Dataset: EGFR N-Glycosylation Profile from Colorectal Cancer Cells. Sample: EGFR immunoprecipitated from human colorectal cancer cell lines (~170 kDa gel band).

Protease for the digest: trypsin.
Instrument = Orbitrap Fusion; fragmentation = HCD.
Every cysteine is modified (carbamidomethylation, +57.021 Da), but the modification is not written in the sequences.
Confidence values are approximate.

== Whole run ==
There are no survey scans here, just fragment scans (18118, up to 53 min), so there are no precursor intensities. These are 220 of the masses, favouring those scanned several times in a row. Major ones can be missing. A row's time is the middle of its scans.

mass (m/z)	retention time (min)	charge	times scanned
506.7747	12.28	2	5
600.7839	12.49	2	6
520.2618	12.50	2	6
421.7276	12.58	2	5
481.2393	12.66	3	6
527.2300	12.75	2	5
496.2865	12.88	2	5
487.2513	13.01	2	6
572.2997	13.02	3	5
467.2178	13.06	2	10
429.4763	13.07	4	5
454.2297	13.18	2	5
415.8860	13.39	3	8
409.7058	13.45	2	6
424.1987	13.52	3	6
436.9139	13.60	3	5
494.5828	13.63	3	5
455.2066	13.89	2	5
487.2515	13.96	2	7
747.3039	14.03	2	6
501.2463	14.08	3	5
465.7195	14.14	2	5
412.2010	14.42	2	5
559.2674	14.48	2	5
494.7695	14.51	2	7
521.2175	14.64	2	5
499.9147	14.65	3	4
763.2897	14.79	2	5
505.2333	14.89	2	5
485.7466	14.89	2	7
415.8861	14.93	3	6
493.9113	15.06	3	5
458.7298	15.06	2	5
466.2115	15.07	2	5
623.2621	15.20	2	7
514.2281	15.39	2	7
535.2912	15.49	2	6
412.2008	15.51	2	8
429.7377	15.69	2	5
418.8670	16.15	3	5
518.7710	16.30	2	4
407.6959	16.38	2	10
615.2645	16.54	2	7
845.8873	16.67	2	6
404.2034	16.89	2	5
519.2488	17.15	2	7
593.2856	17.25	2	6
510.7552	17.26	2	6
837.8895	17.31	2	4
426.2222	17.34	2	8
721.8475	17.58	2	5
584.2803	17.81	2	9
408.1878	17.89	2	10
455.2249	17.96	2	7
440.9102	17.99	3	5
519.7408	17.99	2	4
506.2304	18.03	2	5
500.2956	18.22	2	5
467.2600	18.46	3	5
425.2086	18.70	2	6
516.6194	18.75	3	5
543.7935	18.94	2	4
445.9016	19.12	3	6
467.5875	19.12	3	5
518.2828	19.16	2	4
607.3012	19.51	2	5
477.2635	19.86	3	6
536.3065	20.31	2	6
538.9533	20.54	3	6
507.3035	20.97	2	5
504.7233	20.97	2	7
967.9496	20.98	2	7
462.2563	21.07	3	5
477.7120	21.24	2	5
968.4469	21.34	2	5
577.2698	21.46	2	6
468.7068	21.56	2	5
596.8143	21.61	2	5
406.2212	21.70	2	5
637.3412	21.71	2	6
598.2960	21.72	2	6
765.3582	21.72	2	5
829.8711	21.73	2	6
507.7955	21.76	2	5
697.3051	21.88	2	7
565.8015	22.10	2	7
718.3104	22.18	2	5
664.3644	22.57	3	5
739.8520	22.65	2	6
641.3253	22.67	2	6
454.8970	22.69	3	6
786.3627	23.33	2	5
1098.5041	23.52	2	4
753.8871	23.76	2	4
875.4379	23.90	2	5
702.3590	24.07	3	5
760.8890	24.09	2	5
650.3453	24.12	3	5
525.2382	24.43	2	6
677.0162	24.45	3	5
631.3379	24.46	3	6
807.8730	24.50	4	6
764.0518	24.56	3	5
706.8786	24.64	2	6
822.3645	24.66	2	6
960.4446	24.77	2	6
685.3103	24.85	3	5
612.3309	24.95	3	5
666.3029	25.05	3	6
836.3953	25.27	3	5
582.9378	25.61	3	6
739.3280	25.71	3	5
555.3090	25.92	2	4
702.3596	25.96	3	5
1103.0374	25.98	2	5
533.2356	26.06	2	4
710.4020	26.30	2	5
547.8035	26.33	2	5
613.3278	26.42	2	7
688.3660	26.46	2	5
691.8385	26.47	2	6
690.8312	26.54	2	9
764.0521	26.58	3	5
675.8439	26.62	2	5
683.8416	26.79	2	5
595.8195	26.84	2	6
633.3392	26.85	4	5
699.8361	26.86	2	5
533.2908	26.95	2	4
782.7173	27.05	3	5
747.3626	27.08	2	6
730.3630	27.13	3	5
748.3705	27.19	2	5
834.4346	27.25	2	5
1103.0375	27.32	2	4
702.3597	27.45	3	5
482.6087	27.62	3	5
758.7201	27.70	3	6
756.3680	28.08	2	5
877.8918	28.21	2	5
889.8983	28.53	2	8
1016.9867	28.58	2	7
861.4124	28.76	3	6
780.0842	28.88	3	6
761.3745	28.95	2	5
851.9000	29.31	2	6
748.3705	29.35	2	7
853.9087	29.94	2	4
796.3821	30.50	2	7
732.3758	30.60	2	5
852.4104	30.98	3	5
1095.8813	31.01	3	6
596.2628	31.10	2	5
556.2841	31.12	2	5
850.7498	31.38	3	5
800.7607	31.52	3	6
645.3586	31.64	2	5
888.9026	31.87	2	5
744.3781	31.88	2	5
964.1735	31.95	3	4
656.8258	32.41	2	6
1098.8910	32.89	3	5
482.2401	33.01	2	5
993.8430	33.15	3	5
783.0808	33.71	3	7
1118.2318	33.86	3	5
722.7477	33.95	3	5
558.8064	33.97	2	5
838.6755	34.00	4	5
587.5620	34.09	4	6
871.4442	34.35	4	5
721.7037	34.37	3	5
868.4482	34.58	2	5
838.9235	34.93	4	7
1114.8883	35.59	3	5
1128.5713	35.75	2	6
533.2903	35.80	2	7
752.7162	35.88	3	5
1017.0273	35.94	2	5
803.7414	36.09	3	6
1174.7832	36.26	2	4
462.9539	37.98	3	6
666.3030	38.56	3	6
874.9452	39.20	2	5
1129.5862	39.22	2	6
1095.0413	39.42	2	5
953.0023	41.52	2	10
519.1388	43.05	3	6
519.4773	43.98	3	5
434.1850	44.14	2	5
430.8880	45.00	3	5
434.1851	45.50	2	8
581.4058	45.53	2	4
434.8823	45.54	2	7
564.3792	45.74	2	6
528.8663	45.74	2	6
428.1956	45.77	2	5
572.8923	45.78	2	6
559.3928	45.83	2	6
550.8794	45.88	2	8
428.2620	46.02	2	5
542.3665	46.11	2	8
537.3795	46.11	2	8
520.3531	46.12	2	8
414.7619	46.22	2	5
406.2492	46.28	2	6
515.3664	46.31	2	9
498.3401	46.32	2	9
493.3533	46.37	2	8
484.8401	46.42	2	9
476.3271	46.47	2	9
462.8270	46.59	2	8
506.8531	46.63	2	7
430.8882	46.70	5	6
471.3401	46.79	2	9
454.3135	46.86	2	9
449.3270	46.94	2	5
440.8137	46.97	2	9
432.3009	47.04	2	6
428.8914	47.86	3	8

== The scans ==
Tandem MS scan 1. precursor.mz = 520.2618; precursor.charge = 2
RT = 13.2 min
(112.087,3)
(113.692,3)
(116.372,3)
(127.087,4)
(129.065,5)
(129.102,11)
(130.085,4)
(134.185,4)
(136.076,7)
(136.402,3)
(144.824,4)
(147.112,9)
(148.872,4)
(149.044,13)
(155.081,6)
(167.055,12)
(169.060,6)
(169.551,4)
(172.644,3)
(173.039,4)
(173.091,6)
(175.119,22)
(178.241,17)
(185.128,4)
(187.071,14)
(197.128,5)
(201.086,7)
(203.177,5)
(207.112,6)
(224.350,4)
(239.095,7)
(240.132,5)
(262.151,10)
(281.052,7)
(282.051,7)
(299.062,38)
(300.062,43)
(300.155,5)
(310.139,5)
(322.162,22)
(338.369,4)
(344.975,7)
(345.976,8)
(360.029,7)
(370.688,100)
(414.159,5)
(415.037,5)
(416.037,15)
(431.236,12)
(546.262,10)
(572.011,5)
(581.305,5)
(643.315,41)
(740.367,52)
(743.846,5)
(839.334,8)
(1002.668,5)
Suggested sequence: EGIPPDQQR
Certainty: very strong, 99%
Next best: none found
What each peak is: 112.087 is imm(R-NH3), 169.060 is b2-H2O, 175.119 is y1, 187.071 is b2, 300.155 is b3, 310.139 is int. PPD, 322.162 is y5 2+, 370.688 is y6 2+, 431.236 is y3, 546.262 is y4, 643.315 is y5, 740.367 is y6

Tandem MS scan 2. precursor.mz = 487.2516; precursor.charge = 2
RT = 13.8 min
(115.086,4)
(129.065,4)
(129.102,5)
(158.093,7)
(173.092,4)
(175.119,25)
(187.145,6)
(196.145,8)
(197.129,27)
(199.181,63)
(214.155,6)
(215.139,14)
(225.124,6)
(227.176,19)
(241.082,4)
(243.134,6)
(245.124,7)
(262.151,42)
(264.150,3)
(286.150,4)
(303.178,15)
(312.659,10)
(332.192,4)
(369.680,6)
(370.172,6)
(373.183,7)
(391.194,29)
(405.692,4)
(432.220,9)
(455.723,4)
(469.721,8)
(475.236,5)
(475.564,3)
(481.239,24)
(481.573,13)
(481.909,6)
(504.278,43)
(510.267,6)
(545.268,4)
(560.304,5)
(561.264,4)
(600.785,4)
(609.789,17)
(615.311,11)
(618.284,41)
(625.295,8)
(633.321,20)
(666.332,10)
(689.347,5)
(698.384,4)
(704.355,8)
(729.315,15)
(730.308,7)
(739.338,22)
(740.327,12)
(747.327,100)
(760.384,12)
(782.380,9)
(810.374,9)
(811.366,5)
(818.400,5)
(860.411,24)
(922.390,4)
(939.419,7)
Suggested sequence: LLEGEEQR
Certainty: very strong, 99%
Next best: none found
What each peak is: 158.093 is y1-NH3, 175.119 is y1, 199.181 is a2, 227.176 is b2, 286.150 is y2-NH3, 303.178 is y2, 432.220 is y3, 561.264 is y4, 618.284 is y5, 729.315 is y6-H2O, 730.308 is y6-NH3, 747.327 is y6, 860.411 is y7

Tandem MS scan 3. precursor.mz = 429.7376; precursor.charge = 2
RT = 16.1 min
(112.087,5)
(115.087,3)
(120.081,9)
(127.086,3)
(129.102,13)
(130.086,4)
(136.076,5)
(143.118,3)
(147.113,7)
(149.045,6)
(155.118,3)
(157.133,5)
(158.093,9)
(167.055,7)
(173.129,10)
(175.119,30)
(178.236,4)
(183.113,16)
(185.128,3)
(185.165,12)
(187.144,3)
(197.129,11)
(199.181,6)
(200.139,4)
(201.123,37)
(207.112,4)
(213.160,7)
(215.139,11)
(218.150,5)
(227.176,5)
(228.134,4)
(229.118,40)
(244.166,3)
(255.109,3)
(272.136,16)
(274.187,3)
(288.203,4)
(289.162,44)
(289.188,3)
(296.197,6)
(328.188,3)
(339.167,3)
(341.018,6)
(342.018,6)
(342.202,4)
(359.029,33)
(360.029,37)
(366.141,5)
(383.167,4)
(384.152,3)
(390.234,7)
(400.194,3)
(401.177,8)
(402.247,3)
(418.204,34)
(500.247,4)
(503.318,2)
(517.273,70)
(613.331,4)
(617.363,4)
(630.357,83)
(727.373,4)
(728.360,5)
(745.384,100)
Suggested sequence: IDIVENR
Certainty: very strong, 99%
Next best: none found
What each peak is: 112.087 is imm(R-NH3), 158.093 is y1-NH3, 175.119 is y1, 185.165 is int. IV-CO, 201.123 is a2, 213.160 is int. IV, 229.118 is b2, 272.136 is y2-NH3, 289.162 is y2, 328.188 is int. DIV, 342.202 is b3, 400.194 is y3-H2O, 401.177 is y3-NH3, 418.204 is y3, 500.247 is y4-NH3, 517.273 is y4, 613.331 is y5-NH3, 630.357 is y5, 727.373 is y6-H2O, 728.360 is y6-NH3, 745.384 is y6

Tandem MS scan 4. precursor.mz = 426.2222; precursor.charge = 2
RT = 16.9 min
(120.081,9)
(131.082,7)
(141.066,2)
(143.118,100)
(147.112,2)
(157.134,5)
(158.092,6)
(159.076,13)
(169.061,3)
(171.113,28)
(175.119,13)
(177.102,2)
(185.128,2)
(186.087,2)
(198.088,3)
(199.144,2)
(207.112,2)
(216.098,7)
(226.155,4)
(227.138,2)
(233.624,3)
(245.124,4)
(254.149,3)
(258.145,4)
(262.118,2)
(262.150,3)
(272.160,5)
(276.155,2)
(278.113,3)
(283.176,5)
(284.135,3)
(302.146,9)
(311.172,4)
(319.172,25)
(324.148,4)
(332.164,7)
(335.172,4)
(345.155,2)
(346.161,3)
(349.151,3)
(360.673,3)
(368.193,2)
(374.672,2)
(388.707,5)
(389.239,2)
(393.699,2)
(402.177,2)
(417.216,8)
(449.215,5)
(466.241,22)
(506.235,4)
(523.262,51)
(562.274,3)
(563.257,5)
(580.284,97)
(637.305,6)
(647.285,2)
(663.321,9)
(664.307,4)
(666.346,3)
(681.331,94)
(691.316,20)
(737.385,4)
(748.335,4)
Suggested sequence: GLTGGFGSR
Certainty: very strong, 99%
Next best: none found
What each peak is: 120.081 is imm(F), 131.082 is int. TG-CO, 141.066 is int. TG-H2O, 143.118 is a2, 158.092 is y1-NH3, 159.076 is int. TG, 171.113 is b2, 175.119 is y1, 198.088 is int. TGG-H2O, 216.098 is int. TGG, 233.624 is y4 2+, 245.124 is y2-NH3, 254.149 is b3-H2O, 262.118 is int. GGF, 262.150 is y2, 272.160 is b3, 302.146 is y3-NH3, 311.172 is b4-H2O, 319.172 is y3, 332.164 is y7-H2O 2+, 349.151 is int. GFGS, 368.193 is b5-H2O, 388.707 is y8-H2O 2+, 417.216 is precursor-H2O 2+, 449.215 is y4-NH3, 466.241 is y4, 506.235 is y5-NH3, 523.262 is y5, 562.274 is y6-H2O, 563.257 is y6-NH3, 580.284 is y6, 663.321 is y7-H2O, 664.307 is y7-NH3, 681.331 is y7

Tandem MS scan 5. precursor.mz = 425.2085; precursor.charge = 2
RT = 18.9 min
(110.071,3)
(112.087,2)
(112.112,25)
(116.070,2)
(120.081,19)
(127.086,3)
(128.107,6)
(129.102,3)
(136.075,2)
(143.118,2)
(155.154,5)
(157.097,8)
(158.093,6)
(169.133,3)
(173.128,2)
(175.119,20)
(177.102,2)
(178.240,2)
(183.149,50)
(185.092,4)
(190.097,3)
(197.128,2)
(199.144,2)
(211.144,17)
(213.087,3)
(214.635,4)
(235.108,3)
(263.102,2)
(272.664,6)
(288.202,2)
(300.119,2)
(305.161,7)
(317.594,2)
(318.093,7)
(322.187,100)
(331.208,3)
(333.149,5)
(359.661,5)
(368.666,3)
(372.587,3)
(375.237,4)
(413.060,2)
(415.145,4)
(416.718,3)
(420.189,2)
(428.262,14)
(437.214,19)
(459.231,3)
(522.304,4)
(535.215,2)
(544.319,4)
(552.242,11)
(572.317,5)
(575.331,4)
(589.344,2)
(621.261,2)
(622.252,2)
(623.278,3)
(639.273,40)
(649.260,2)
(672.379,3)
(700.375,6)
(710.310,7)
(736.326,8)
Suggested sequence: [+26.0157]-LASDDFR
Certainty: moderate, 80%
Next best: none found
What each peak is: 112.087 is imm(R-NH3), 112.112 is a1, 120.081 is imm(F), 158.093 is y1-NH3, 175.119 is y1, 183.149 is a2, 211.144 is b2, 235.108 is int. DF-CO, 263.102 is int. DF, 305.161 is y2-NH3, 318.093 is int. SDD, 322.187 is y2, 420.189 is y3-NH3, 437.214 is y3, 535.215 is y4-NH3, 552.242 is y4, 621.261 is y5-H2O, 622.252 is y5-NH3, 639.273 is y5, 710.310 is y6

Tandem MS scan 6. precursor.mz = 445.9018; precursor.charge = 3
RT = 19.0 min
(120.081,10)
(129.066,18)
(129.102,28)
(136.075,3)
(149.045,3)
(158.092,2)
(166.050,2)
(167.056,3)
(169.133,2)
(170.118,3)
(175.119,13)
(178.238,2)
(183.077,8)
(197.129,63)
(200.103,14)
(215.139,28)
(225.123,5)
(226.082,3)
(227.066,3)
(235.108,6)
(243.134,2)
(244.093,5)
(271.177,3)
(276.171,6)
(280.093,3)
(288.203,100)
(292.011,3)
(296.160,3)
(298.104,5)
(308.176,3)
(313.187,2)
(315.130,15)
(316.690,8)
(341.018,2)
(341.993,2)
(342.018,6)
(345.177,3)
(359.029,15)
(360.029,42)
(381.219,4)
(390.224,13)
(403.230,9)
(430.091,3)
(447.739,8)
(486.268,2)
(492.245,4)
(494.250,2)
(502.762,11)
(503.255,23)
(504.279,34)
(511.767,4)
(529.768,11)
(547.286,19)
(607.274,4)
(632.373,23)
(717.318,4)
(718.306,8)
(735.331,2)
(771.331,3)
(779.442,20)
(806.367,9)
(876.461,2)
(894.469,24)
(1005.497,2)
Suggested sequence: EIAQDFKTDLR
Certainty: very strong, 99%
Next best: none found
What each peak is: 120.081 is imm(F), 158.092 is y1-NH3, 175.119 is y1, 200.103 is int. AQ, 215.139 is a2, 225.123 is b2-H2O, 243.134 is b2, 244.093 is int. QD, 271.177 is y2-NH3, 276.171 is int. FK, 288.203 is y2, 296.160 is b3-H2O, 308.176 is y5-NH3 2+, 313.187 is int. IAQ, 315.130 is int. AQD, 316.690 is y5 2+, 345.177 is int. KTD, 381.219 is y6-H2O 2+, 390.224 is y6 2+, 403.230 is y3, 447.739 is y7 2+, 486.268 is y4-H2O, 492.245 is int. DFKT, 502.762 is y8-H2O 2+, 503.255 is y8-NH3 2+, 504.279 is y4, 511.767 is y8 2+, 547.286 is y9 2+, 632.373 is y5, 779.442 is y6, 876.461 is y7-H2O, 894.469 is y7, 1005.497 is y8-NH3

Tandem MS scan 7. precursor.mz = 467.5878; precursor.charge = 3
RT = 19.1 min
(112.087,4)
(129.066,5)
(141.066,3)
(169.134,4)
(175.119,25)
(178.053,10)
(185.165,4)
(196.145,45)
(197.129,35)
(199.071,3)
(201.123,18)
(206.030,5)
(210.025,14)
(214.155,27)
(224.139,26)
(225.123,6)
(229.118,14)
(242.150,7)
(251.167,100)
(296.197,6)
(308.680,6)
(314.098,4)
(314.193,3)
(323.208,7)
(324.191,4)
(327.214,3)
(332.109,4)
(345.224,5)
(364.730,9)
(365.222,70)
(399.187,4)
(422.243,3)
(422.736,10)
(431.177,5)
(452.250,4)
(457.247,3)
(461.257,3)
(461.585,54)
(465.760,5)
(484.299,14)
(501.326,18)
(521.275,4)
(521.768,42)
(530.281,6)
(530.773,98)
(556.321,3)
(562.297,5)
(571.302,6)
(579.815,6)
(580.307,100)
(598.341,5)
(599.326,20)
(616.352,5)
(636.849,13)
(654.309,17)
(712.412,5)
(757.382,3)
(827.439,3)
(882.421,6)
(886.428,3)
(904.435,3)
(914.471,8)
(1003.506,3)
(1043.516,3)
Suggested sequence: QLVESDIN[+0.9840]GLRR
Certainty: very strong, 99%
Next best: none found
What each peak is: 112.087 is imm(R-NH3), 175.119 is y1, 201.123 is int. VE-CO, 214.155 is a2, 224.139 is b2-H2O, 225.123 is b2-NH3, 229.118 is int. VE, 242.150 is b2, 251.167 is y4 2+, 308.680 is y5 2+, 314.098 is int. ESD-H2O, 314.193 is y2-NH3, 323.208 is b3-H2O, 324.191 is b3-NH3, 327.214 is int. GLR, 332.109 is int. ESD, 365.222 is y6 2+, 422.736 is y7 2+, 431.177 is int. VESD, 452.250 is b4-H2O, 457.247 is y8-H2O 2+, 461.585 is precursor-H2O 3+, 484.299 is y4-NH3, 501.326 is y4, 521.768 is y9-H2O 2+, 530.773 is y9 2+, 571.302 is y10-H2O 2+, 580.307 is y10 2+, 599.326 is y5-NH3, 616.352 is y5, 636.849 is y11 2+, 654.309 is b6-H2O, 712.412 is y6-NH3, 827.439 is y7-NH3, 882.421 is b8-H2O, 914.471 is y8-NH3, 1043.516 is y9-NH3

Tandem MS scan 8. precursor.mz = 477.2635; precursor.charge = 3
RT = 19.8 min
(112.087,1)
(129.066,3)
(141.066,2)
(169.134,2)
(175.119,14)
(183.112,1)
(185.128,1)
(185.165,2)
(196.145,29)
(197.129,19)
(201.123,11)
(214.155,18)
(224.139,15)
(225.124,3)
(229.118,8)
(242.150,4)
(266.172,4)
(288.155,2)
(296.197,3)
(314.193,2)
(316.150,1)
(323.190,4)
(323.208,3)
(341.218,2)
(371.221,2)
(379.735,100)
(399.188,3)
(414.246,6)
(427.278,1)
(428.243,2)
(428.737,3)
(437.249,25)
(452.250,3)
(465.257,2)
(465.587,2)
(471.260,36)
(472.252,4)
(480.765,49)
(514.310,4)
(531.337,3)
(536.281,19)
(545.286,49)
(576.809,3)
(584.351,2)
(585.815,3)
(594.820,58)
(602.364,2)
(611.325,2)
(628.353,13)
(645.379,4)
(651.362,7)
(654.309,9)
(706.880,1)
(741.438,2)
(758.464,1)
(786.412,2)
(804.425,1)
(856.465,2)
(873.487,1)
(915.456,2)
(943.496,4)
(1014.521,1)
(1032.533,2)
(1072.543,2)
Suggested sequence: QLVESDINSLRR
Certainty: very strong, 99%
Next best: none found
What each peak is: 112.087 is imm(R-NH3), 175.119 is y1, 183.112 is int. SL-H2O, 201.123 is int. SL, 214.155 is a2, 224.139 is b2-H2O, 225.124 is b2-NH3, 229.118 is int. VE, 242.150 is b2, 266.172 is y4 2+, 314.193 is y2-NH3, 316.150 is int. VES, 323.190 is y5 2+, 323.208 is b3-H2O, 341.218 is b3, 371.221 is y6-NH3 2+, 379.735 is y6 2+, 427.278 is y3-NH3, 428.243 is y7-H2O 2+, 428.737 is y7-NH3 2+, 437.249 is y7 2+, 452.250 is b4-H2O, 471.260 is precursor-H2O 3+, 472.252 is y8-NH3 2+, 480.765 is y8 2+, 514.310 is y4-NH3, 531.337 is y4, 536.281 is y9-H2O 2+, 545.286 is y9 2+, 585.815 is y10-H2O 2+, 594.820 is y10 2+, 628.353 is y5-NH3, 645.379 is y5, 651.362 is y11 2+, 654.309 is b6-H2O, 741.438 is y6-NH3, 758.464 is y6, 856.465 is y7-NH3, 873.487 is y7, 943.496 is y8-NH3, 1072.543 is y9-NH3

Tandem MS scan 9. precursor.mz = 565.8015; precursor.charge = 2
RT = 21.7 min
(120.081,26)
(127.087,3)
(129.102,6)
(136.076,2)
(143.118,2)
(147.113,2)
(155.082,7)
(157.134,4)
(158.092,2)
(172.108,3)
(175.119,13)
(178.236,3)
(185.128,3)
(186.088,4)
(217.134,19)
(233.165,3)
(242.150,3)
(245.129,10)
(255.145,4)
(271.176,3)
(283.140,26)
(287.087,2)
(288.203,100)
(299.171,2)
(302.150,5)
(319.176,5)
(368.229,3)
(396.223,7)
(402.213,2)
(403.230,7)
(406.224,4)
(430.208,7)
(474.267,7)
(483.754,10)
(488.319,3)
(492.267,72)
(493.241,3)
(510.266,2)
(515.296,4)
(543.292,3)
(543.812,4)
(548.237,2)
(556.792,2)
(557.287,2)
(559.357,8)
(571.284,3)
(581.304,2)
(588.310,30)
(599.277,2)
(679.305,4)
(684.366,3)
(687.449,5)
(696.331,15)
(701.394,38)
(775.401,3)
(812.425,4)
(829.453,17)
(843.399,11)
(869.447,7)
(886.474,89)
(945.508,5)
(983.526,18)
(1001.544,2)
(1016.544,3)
Suggested sequence: FPGQLNADLR
Certainty: very strong, 99%
Next best: none found
What each peak is: 120.081 is imm(F), 127.087 is int. PG-CO, 155.082 is int. PG, 158.092 is y1-NH3, 175.119 is y1, 186.088 is int. GQ, 217.134 is a2, 242.150 is int. QL, 245.129 is b2, 271.176 is y2-NH3, 283.140 is int. PGQ, 288.203 is y2, 299.171 is int. GQL, 302.150 is b3, 396.223 is int. PGQL, 402.213 is a4, 403.230 is y3, 406.224 is y7-H2O 2+, 430.208 is b4, 474.267 is y4, 483.754 is y9-NH3 2+, 492.267 is y9 2+, 510.266 is int. PGQLN, 515.296 is a5, 543.292 is b5, 556.792 is precursor-H2O 2+, 557.287 is precursor-NH3 2+, 571.284 is y5-NH3, 581.304 is int. PGQLNA, 588.310 is y5, 684.366 is y6-NH3, 701.394 is y6, 812.425 is y7-NH3, 829.453 is y7, 843.399 is b8, 869.447 is y8-NH3, 886.474 is y8, 983.526 is y9

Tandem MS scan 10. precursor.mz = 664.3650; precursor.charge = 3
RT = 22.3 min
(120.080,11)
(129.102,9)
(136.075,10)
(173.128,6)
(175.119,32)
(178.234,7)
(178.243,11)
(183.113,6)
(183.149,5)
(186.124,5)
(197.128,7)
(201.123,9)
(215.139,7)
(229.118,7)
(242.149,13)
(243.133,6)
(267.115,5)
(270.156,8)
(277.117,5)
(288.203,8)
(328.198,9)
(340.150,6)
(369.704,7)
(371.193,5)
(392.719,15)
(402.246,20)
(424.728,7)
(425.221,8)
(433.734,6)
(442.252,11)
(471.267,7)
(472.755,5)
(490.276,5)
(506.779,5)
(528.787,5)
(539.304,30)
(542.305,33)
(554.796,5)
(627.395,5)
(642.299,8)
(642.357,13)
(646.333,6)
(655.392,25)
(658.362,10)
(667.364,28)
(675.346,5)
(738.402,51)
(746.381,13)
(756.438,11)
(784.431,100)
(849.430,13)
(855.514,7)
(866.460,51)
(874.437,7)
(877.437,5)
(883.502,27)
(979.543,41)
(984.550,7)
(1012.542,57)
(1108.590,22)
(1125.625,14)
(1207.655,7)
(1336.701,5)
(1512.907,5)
Suggested sequence: RTVNALEVELQAQHNLR
Certainty: very strong, 99%
Next best: none found
What each peak is: 173.128 is int. TV-CO, 175.119 is y1, 183.113 is int. TV-H2O, 201.123 is int. TV, 215.139 is int. LE-CO, 229.118 is int. EV, 242.149 is int. LQ, 243.133 is int. LE, 270.156 is y4 2+, 288.203 is y2, 328.198 is b6 2+, 369.704 is y6 2+, 371.193 is int. ELQ, 392.719 is b7 2+, 402.246 is y3, 425.221 is y7-NH3 2+, 433.734 is y7 2+, 442.252 is b8 2+, 471.267 is b4, 490.276 is y8 2+, 506.779 is b9 2+, 539.304 is y4, 542.305 is b5, 554.796 is y9 2+, 627.395 is a6, 655.392 is b6, 658.362 is precursor-H2O 3+, 667.364 is y5, 738.402 is y6, 756.438 is a7, 784.431 is b7, 849.430 is y7-NH3, 866.460 is y7, 883.502 is b8, 979.543 is y8, 984.550 is a9, 1012.542 is b9, 1108.590 is y9, 1125.625 is b10, 1207.655 is y10, 1336.701 is y11

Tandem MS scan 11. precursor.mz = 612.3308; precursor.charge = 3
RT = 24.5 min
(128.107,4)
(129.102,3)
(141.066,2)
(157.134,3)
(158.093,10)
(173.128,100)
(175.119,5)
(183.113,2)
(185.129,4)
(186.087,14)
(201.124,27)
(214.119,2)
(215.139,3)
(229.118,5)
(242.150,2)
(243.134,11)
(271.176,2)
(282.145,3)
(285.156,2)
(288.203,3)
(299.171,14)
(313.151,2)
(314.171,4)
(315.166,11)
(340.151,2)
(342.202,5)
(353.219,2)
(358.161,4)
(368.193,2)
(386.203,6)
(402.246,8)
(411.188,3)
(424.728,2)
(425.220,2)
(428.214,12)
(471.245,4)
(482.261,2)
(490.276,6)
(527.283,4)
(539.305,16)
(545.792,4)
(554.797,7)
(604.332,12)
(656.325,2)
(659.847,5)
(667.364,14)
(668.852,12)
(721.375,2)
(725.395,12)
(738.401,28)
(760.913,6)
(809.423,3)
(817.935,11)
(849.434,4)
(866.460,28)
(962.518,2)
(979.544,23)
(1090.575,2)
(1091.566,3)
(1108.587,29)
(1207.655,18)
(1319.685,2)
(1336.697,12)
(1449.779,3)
Relative to scan 10, this peptide measures about 156.10 Da lighter. Shared peaks include that scan's y6, y7, y8, y8 2+, y9, y9 2+, y10 and y11. Shifted by that mass: that scan's b4 to 315.166 (b3 here), b5 to 386.203 (b4 here).
Suggested sequence: TVNALEVELQAQHNLR
Certainty: very strong, 99%
Next best: none found
What each peak is: 157.134 is int. AL-CO, 158.093 is y1-NH3, 173.128 is a2, 175.119 is y1, 183.113 is b2-H2O, 185.129 is int. AL, 186.087 is int. NA, 201.124 is b2, 214.119 is int. VN, 215.139 is int. LE-CO, 229.118 is int. EV, 242.150 is int. LQ, 243.134 is int. LE, 271.176 is y2-NH3, 285.156 is int. VNA, 288.203 is y2, 299.171 is int. NAL, 314.171 is int. ALE, 315.166 is b3, 340.151 is int. EVE-H2O, 342.202 is int. LEV, 358.161 is int. EVE, 368.193 is b4-H2O, 386.203 is b4, 402.246 is y3, 425.220 is y7-NH3 2+, 428.214 is int. NALE, 471.245 is int. LEVE, 482.261 is b5-NH3, 490.276 is y8 2+, 539.305 is y4, 545.792 is y9-H2O 2+, 554.797 is y9 2+, 604.332 is y10 2+, 659.847 is y11-H2O 2+, 667.364 is y5, 668.852 is y11 2+, 721.375 is y6-NH3, 725.395 is y12 2+, 738.401 is y6, 760.913 is y13 2+, 809.423 is y14-NH3 2+, 817.935 is y14 2+, 849.434 is y7-NH3, 866.460 is y7, 962.518 is y8-NH3, 979.544 is y8, 1090.575 is y9-H2O, 1091.566 is y9-NH3, 1108.587 is y9, 1207.655 is y10, 1336.697 is y11, 1449.779 is y12

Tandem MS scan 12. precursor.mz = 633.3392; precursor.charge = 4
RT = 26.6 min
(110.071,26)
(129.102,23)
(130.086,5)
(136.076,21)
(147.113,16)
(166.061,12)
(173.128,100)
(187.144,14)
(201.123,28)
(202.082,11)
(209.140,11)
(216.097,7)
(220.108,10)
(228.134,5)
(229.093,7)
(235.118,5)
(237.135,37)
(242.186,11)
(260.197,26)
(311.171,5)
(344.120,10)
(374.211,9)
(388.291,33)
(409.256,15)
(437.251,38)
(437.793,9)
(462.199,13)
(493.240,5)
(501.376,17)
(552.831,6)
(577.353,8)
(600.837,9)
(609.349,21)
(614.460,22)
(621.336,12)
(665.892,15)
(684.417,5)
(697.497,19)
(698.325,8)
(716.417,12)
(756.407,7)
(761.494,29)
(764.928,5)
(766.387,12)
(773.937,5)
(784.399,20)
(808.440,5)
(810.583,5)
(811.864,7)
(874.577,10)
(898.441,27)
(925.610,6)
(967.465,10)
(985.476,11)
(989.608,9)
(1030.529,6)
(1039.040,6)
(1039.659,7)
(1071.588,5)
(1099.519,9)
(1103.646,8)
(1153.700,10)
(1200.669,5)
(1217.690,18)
Suggested sequence: SIVHPSYNSNTLNNDIM[+15.9949]LIKLK
Certainty: very strong, 99%
Next best: none found
What each peak is: 110.071 is imm(H), 129.102 is y1-H2O, 130.086 is y1-NH3, 136.076 is imm(Y), 147.113 is y1, 173.128 is a2, 201.123 is b2, 202.082 is int. NS, 209.140 is int. VH-CO, 216.097 is int. NT, 228.134 is int. LN, 229.093 is int. NN, 235.118 is int. HP, 237.135 is int. VH, 242.186 is y2-H2O, 260.197 is y2, 311.171 is b6 2+, 344.120 is int. NND, 374.211 is int. IM[+15.9949]L, 388.291 is y3, 409.256 is a4, 437.251 is b4, 437.793 is y7 2+, 462.199 is int. PSYN, 493.240 is b9 2+, 501.376 is y4, 577.353 is y10-CH4SO 2+, 600.837 is y10-NH3 2+, 609.349 is y10 2+, 614.460 is y5, 621.336 is b6, 665.892 is y11 2+, 684.417 is y12-CH4SO 2+, 697.497 is y6-CH4SO, 716.417 is y12 2+, 756.407 is a7, 761.494 is y6, 764.928 is y13-NH3 2+, 766.387 is b7-H2O, 784.399 is b7, 808.440 is y14-NH3 2+, 810.583 is y7-CH4SO, 874.577 is y7, 898.441 is b8, 925.610 is y8-CH4SO, 967.465 is b9-H2O, 985.476 is b9, 989.608 is y8, 1039.040 is y18-NH3 2+, 1099.519 is b10, 1103.646 is y9, 1153.700 is y10-CH4SO, 1200.669 is y10-NH3, 1217.690 is y10

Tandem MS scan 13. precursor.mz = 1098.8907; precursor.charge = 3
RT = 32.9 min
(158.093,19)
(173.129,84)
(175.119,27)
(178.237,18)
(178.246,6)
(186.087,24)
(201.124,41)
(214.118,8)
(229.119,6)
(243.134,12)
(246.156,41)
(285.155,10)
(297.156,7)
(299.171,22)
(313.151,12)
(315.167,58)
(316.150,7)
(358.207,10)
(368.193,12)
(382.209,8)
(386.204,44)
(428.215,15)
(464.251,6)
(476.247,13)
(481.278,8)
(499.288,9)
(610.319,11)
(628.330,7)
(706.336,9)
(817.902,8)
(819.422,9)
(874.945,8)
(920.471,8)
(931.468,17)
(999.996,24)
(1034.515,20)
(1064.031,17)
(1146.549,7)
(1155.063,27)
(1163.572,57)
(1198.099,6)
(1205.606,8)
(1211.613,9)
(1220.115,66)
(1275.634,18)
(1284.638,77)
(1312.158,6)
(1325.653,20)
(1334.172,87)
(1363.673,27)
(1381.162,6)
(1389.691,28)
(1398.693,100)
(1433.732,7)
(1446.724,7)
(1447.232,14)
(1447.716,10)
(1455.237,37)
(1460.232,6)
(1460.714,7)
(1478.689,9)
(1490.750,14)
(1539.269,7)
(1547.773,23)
Against scan 11, the neutral mass is about 1459.68 Da heavier. Recurring here: scan 11's b2, b3, b4 and y1. Shifted by that mass, divided by the ion's charge: scan 11's y8 2+ to 1220.115 (y21 2+ here), y9 2+ to 1284.638 (y22 2+ here), y10 2+ to 1334.172 (y23 2+ here), y11 2+ to 1398.693 (y24 2+ here), y12 2+ to 1455.237 (y25 2+ here).
Suggested sequence: TVNALEVELQAQHNLRDSLENTLTETEAR
Certainty: very strong, 99%
Next best: none found
What each peak is: 158.093 is y1-NH3, 173.129 is a2, 175.119 is y1, 186.087 is int. NA, 201.124 is b2, 214.118 is int. VN, 229.119 is int. EV, 243.134 is int. LE, 246.156 is y2, 285.155 is int. VNA, 297.156 is b3-H2O, 299.171 is int. NAL, 315.167 is b3, 316.150 is int. DSL, 358.207 is a4, 368.193 is b4-H2O, 386.204 is b4, 428.215 is int. NALE, 476.247 is y4, 481.278 is b5-H2O, 499.288 is b5, 610.319 is b6-H2O, 628.330 is b6, 706.336 is y6, 817.902 is y14 2+, 819.422 is y7, 920.471 is y8, 931.468 is y16 2+, 999.996 is y17 2+, 1034.515 is y9, 1064.031 is y18 2+, 1155.063 is y20-NH3 2+, 1211.613 is y21-NH3 2+, 1220.115 is y21 2+, 1275.634 is y22-H2O 2+, 1284.638 is y22 2+, 1325.653 is y23-NH3 2+, 1334.172 is y23 2+, 1363.673 is y12, 1389.691 is y24-H2O 2+, 1398.693 is y24 2+, 1433.732 is b13, 1446.724 is y25-NH3 2+, 1447.232 is y25-NH3 2+ isotope, 1455.237 is y25 2+, 1478.689 is y13, 1490.750 is y26 2+, 1539.269 is y27-NH3 2+, 1547.773 is b14

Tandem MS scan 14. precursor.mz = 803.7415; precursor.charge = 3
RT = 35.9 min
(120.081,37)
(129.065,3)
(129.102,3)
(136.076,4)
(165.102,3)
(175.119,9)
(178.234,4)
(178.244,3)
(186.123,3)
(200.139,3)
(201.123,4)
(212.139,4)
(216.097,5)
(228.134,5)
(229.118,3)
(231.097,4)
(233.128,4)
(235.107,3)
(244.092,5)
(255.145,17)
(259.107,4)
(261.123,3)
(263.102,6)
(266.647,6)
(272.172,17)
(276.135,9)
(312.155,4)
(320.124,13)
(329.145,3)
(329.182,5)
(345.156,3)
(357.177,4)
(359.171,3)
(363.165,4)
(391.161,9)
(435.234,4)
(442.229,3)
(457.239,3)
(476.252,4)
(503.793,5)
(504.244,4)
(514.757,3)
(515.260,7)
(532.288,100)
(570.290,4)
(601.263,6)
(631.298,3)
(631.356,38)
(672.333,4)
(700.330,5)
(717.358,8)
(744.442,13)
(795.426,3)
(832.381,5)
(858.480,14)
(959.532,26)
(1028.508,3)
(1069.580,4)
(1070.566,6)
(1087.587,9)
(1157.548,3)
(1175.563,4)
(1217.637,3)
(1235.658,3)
Suggested sequence: FDGALNVDLTEFQTNLVPYPR
Certainty: very strong, 99%
Next best: none found
What each peak is: 120.081 is imm(F), 129.065 is int. GA, 136.076 is imm(Y), 175.119 is y1, 200.139 is int. LN-CO, 201.123 is int. DL-CO, 216.097 is int. TN, 228.134 is int. LN, 229.118 is int. DL, 231.097 is int. TE, 233.128 is int. PY-CO, 235.107 is a2, 244.092 is int. DGA, 255.145 is y2-NH3, 261.123 is int. PY, 263.102 is b2, 266.647 is y4 2+, 272.172 is y2, 276.135 is int. FQ, 320.124 is b3, 329.145 is int. NVD, 329.182 is int. TNL, 357.177 is int. DGAL, 363.165 is a4, 391.161 is b4, 435.234 is y3, 442.229 is int. LNVD, 457.239 is int. QTNL, 476.252 is a5, 504.244 is b5, 515.260 is y4-NH3, 532.288 is y4, 601.263 is b6-NH3, 631.356 is y5, 700.330 is b7-NH3, 717.358 is b7, 744.442 is y6, 832.381 is b8, 858.480 is y7, 959.532 is y8, 1028.508 is b10-H2O, 1069.580 is y9-H2O, 1070.566 is y9-NH3, 1087.587 is y9, 1157.548 is b11-H2O, 1175.563 is b11, 1217.637 is y10-NH3

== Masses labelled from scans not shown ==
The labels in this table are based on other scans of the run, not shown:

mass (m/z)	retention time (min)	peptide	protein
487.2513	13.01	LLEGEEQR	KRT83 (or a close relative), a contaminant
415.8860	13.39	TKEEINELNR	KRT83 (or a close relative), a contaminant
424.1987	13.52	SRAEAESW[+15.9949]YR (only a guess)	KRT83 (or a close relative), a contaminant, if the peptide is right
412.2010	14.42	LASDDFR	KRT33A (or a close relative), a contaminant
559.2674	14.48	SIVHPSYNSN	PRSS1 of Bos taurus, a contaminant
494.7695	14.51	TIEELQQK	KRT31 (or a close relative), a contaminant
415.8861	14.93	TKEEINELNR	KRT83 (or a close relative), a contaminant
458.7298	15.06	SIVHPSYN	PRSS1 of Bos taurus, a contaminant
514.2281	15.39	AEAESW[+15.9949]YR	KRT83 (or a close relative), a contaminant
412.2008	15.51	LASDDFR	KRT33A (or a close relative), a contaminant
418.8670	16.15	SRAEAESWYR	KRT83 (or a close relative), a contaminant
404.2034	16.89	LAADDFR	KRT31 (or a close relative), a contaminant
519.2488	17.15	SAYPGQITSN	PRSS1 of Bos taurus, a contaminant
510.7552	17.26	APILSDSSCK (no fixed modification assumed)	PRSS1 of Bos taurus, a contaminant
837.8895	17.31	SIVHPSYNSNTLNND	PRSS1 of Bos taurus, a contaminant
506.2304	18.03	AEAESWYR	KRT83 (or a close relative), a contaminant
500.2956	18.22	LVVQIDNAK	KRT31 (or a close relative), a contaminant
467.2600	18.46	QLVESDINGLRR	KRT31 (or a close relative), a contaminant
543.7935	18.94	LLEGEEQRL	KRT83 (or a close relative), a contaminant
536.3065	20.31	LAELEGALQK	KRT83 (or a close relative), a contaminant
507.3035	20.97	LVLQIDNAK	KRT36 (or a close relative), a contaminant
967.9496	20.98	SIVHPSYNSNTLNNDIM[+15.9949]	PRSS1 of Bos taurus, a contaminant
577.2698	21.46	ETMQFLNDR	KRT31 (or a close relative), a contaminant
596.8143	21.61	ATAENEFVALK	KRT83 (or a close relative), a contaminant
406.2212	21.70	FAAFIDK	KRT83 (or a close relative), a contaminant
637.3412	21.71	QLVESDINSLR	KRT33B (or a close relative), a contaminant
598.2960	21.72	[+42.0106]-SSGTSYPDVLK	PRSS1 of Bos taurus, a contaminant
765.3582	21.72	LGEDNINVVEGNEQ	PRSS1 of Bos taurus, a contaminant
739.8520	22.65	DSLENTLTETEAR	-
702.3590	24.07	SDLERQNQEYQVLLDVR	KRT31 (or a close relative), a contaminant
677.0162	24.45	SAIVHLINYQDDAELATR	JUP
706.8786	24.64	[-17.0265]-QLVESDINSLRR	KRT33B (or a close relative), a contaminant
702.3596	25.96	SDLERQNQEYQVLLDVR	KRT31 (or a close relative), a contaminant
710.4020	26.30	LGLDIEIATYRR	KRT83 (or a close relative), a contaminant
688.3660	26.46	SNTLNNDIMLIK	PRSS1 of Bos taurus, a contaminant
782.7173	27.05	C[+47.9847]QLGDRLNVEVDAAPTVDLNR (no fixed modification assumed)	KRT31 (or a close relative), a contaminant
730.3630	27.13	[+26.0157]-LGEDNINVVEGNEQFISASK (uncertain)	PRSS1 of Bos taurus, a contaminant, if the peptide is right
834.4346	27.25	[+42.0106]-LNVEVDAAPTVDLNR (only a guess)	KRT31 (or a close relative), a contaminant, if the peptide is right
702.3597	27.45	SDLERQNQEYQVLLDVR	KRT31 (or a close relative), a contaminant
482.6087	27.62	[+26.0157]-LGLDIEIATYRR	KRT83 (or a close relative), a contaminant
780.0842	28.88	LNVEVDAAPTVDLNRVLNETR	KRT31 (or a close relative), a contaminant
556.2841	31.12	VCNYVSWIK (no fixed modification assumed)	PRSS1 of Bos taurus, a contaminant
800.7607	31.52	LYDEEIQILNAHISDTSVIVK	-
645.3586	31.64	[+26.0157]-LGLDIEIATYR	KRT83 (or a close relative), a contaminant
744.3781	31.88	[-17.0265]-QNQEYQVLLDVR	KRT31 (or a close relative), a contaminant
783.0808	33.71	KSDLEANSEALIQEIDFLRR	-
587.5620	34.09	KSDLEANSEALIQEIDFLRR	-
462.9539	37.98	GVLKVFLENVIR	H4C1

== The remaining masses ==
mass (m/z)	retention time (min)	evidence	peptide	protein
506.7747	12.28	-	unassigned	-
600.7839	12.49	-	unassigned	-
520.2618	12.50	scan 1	EGIPPDQQR	UBA52 (or a close relative)
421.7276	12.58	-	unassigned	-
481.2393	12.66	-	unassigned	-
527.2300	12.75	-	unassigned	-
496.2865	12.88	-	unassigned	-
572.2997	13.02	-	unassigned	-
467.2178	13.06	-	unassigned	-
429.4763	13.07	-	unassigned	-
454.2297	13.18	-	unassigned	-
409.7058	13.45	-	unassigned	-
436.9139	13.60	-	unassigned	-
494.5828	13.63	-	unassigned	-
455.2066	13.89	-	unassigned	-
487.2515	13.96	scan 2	LLEGEEQR	KRT83 (or a close relative), a contaminant
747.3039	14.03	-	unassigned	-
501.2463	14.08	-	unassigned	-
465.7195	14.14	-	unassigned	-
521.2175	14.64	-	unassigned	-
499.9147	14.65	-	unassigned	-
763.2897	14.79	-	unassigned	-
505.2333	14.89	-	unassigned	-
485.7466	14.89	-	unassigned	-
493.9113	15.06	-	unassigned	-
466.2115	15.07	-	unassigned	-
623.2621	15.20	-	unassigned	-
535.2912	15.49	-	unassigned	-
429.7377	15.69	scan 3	IDIVENR	ASS1
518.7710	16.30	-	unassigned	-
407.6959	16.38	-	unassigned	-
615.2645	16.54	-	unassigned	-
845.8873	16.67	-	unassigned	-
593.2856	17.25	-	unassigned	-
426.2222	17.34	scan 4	GLTGGFGSR	-
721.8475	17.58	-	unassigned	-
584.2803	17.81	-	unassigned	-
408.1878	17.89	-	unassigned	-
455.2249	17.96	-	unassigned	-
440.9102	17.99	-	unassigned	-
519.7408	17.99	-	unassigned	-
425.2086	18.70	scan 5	[+26.0157]-LASDDFR (uncertain)	KRT33A (or a close relative), a contaminant, if the peptide is right
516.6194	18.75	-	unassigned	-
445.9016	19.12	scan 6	EIAQDFKTDLR	H3-3A (or a close relative)
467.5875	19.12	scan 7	QLVESDIN[+0.9840]GLRR	KRT31 (or a close relative), a contaminant
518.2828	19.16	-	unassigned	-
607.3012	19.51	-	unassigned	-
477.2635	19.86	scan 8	QLVESDINSLRR	KRT33B (or a close relative), a contaminant
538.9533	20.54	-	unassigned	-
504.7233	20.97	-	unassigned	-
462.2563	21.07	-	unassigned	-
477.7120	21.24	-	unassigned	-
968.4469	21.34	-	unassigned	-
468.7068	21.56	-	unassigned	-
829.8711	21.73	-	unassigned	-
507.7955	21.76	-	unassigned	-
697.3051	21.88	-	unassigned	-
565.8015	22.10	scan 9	FPGQLNADLR	TUBB2A (or a close relative)
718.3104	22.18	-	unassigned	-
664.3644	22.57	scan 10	RTVNALEVELQAQHNLR	-
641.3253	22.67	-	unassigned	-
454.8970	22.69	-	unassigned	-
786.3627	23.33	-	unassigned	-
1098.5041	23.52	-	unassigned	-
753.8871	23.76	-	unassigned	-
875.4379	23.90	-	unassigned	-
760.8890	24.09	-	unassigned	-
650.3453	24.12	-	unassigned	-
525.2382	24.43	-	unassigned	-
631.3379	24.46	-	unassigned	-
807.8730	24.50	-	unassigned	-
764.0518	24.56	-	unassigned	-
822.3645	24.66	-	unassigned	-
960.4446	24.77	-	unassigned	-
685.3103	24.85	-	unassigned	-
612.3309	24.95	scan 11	TVNALEVELQAQHNLR	-
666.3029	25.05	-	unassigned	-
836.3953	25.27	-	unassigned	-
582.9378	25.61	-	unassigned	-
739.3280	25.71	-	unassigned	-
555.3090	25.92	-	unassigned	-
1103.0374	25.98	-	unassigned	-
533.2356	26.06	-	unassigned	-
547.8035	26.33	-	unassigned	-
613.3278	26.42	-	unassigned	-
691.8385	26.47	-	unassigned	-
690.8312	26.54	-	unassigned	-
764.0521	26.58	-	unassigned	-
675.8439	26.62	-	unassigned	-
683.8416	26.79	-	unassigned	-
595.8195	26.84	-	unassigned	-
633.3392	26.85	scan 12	SIVHPSYNSNTLNNDIM[+15.9949]LIKLK	PRSS1 of Bos taurus, a contaminant
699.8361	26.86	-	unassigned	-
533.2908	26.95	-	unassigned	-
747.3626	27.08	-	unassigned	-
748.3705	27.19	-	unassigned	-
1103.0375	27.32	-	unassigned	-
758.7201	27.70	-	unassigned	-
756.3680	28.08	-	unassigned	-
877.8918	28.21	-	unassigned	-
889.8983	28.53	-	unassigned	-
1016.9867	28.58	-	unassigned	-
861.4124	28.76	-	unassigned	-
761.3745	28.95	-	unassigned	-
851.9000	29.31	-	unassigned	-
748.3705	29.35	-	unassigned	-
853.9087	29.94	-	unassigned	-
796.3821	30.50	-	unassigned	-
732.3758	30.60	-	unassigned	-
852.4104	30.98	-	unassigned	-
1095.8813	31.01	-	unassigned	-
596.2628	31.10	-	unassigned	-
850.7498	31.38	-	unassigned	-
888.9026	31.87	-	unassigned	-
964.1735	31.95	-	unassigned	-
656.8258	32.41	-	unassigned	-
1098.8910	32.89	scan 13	TVNALEVELQAQHNLRDSLENTLTETEAR	-
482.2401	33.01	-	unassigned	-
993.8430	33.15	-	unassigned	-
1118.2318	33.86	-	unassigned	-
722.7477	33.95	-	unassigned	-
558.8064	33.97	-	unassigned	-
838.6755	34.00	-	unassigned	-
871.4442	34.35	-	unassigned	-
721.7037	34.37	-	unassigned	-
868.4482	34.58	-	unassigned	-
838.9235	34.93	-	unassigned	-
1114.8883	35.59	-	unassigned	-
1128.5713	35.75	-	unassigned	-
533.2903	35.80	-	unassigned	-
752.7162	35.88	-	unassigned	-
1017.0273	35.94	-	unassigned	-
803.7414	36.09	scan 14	FDGALNVDLTEFQTNLVPYPR	TUBA1A (or a close relative)
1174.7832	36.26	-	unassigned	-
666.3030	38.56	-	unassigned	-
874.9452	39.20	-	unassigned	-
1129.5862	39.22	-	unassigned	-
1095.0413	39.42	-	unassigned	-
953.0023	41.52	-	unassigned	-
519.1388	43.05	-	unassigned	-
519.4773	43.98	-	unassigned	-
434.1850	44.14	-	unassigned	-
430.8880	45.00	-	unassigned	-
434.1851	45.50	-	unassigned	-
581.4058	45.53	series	likely an ethoxylated polymer, one of a series with steps of C2H4O	-
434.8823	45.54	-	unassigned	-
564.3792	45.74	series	likely an ethoxylated polymer, one of a series with steps of C2H4O	-
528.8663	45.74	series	likely an ethoxylated polymer, one of a series with steps of C2H4O	-
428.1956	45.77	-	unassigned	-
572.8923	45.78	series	likely an ethoxylated polymer, one of a series with steps of C2H4O	-
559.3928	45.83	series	likely an ethoxylated polymer, one of a series with steps of C2H4O	-
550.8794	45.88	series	likely an ethoxylated polymer, one of a series with steps of C2H4O	-
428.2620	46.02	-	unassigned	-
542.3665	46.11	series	likely an ethoxylated polymer, one of a series with steps of C2H4O	-
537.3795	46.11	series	likely an ethoxylated polymer, one of a series with steps of C2H4O	-
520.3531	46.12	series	likely an ethoxylated polymer, one of a series with steps of C2H4O	-
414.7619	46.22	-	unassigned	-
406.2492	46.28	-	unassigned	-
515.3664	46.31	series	likely an ethoxylated polymer, one of a series with steps of C2H4O	-
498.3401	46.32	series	likely an ethoxylated polymer, one of a series with steps of C2H4O	-
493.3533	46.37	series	likely an ethoxylated polymer, one of a series with steps of C2H4O	-
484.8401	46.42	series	likely an ethoxylated polymer, one of a series with steps of C2H4O	-
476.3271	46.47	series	likely an ethoxylated polymer, one of a series with steps of C2H4O	-
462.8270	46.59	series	likely an ethoxylated polymer, one of a series with steps of C2H4O	-
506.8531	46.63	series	likely an ethoxylated polymer, one of a series with steps of C2H4O	-
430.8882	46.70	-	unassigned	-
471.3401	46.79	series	likely an ethoxylated polymer, one of a series with steps of C2H4O	-
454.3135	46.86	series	likely an ethoxylated polymer, one of a series with steps of C2H4O	-
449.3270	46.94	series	likely an ethoxylated polymer, one of a series with steps of C2H4O	-
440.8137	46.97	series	likely an ethoxylated polymer, one of a series with steps of C2H4O	-
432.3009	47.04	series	likely an ethoxylated polymer, one of a series with steps of C2H4O	-
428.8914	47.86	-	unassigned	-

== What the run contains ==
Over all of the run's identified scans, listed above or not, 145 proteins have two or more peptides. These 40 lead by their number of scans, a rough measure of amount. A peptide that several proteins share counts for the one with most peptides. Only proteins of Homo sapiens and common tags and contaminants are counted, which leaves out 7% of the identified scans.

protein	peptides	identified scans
Serine protease 1 (PRSS1, P00760, Bos taurus), a common contaminant	68	356
Keratin, type II cuticular Hb3 (KRT83, P78385) (or a close relative), a common contaminant	47	312
Keratin, type I cuticular Ha1 (KRT31, Q15323), a common contaminant	50	282
Epidermal growth factor receptor (EGFR, P00533)	63	130
Desmoplakin (DSP, P15924)	50	73
Junction plakoglobin (JUP, P14923)	28	51
Tubulin alpha-1A chain (TUBA1A, Q71U36) (or a close relative)	13	43
Tubulin beta-2A chain (TUBB2A, Q13885)	17	40
Keratin, type II cytoskeletal 1 (KRT1, P04264), a common contaminant	27	39
Keratin, type I cuticular Ha3-II (KRT33B, Q14525), a common contaminant	3	32
Histone H4 (H4C1, P62805)	11	30
Histone H2B type 1-D (H2BC5, P58876) (or a close relative)	13	29
Keratin, type I cytoskeletal 10 (KRT10, P13645), a common contaminant	20	28
Keratin, type I cytoskeletal 14 (KRT14, P02533) (or a close relative), a common contaminant	10	22
Ubiquitin-ribosomal protein eL40 fusion protein (UBA52, P62987) (or a close relative)	6	22
Keratin, type I cuticular Ha3-I (KRT33A, O76009), a common contaminant	5	22
14-3-3 protein sigma (SFN, P31947)	10	21
Keratin, type II cytoskeletal 2 epidermal (KRT2, P35908), a common contaminant	15	20
Histone H2A type 1-B/E (H2AC4, P04908) (or a close relative)	9	20
Histone H3.3 (H3-3A, P84243) (or a close relative)	9	20
Leucine-rich repeat-containing protein 15 (LRRC15, Q8TF66)	9	19
Elongation factor 1-alpha 1 (EEF1A1, P68104) (or a close relative)	10	17
Actin, cytoplasmic 2 (ACTG1, P63261) (or a close relative)	13	16
Keratin, type II cuticular Hb5 (KRT85, P78386), a common contaminant	8	16
Heat shock cognate 71 kDa protein (HSPA8, P11142)	13	15
Plakophilin-1 (PKP1, Q13835)	8	15
Methanethiol oxidase (SELENBP1, Q13228)	7	15
Clathrin heavy chain 1 (CLTC, Q00610)	14	14
Keratin, type I cytoskeletal 9 (KRT9, P35527), a common contaminant	13	14
Elongation factor 2 (EEF2, P13639)	11	13
Keratin, type I cytoskeletal 17 (KRT17, Q04695), a common contaminant	4	13
Histone H1.4 (H1-4, P10412) (or a close relative)	7	12
Cytosol aminopeptidase (LAP3, P28838)	7	12
Peptidyl-prolyl cis-trans isomerase A (PPIA, P62937)	2	12
ATP synthase F(1) complex subunit beta, mitochondrial (ATP5F1B, P06576)	10	11
Tubulin alpha-4A chain (TUBA4A, P68366)	5	11
Polyadenylate-binding protein 1 (PABPC1, P11940)	10	10
Elongation factor 1-gamma (EEF1G, P26641)	8	9
Neuroblast differentiation-associated protein AHNAK (AHNAK, Q09666)	7	9
Keratin, type II cytoskeletal 75 (KRT75, O95678), a common contaminant	5	9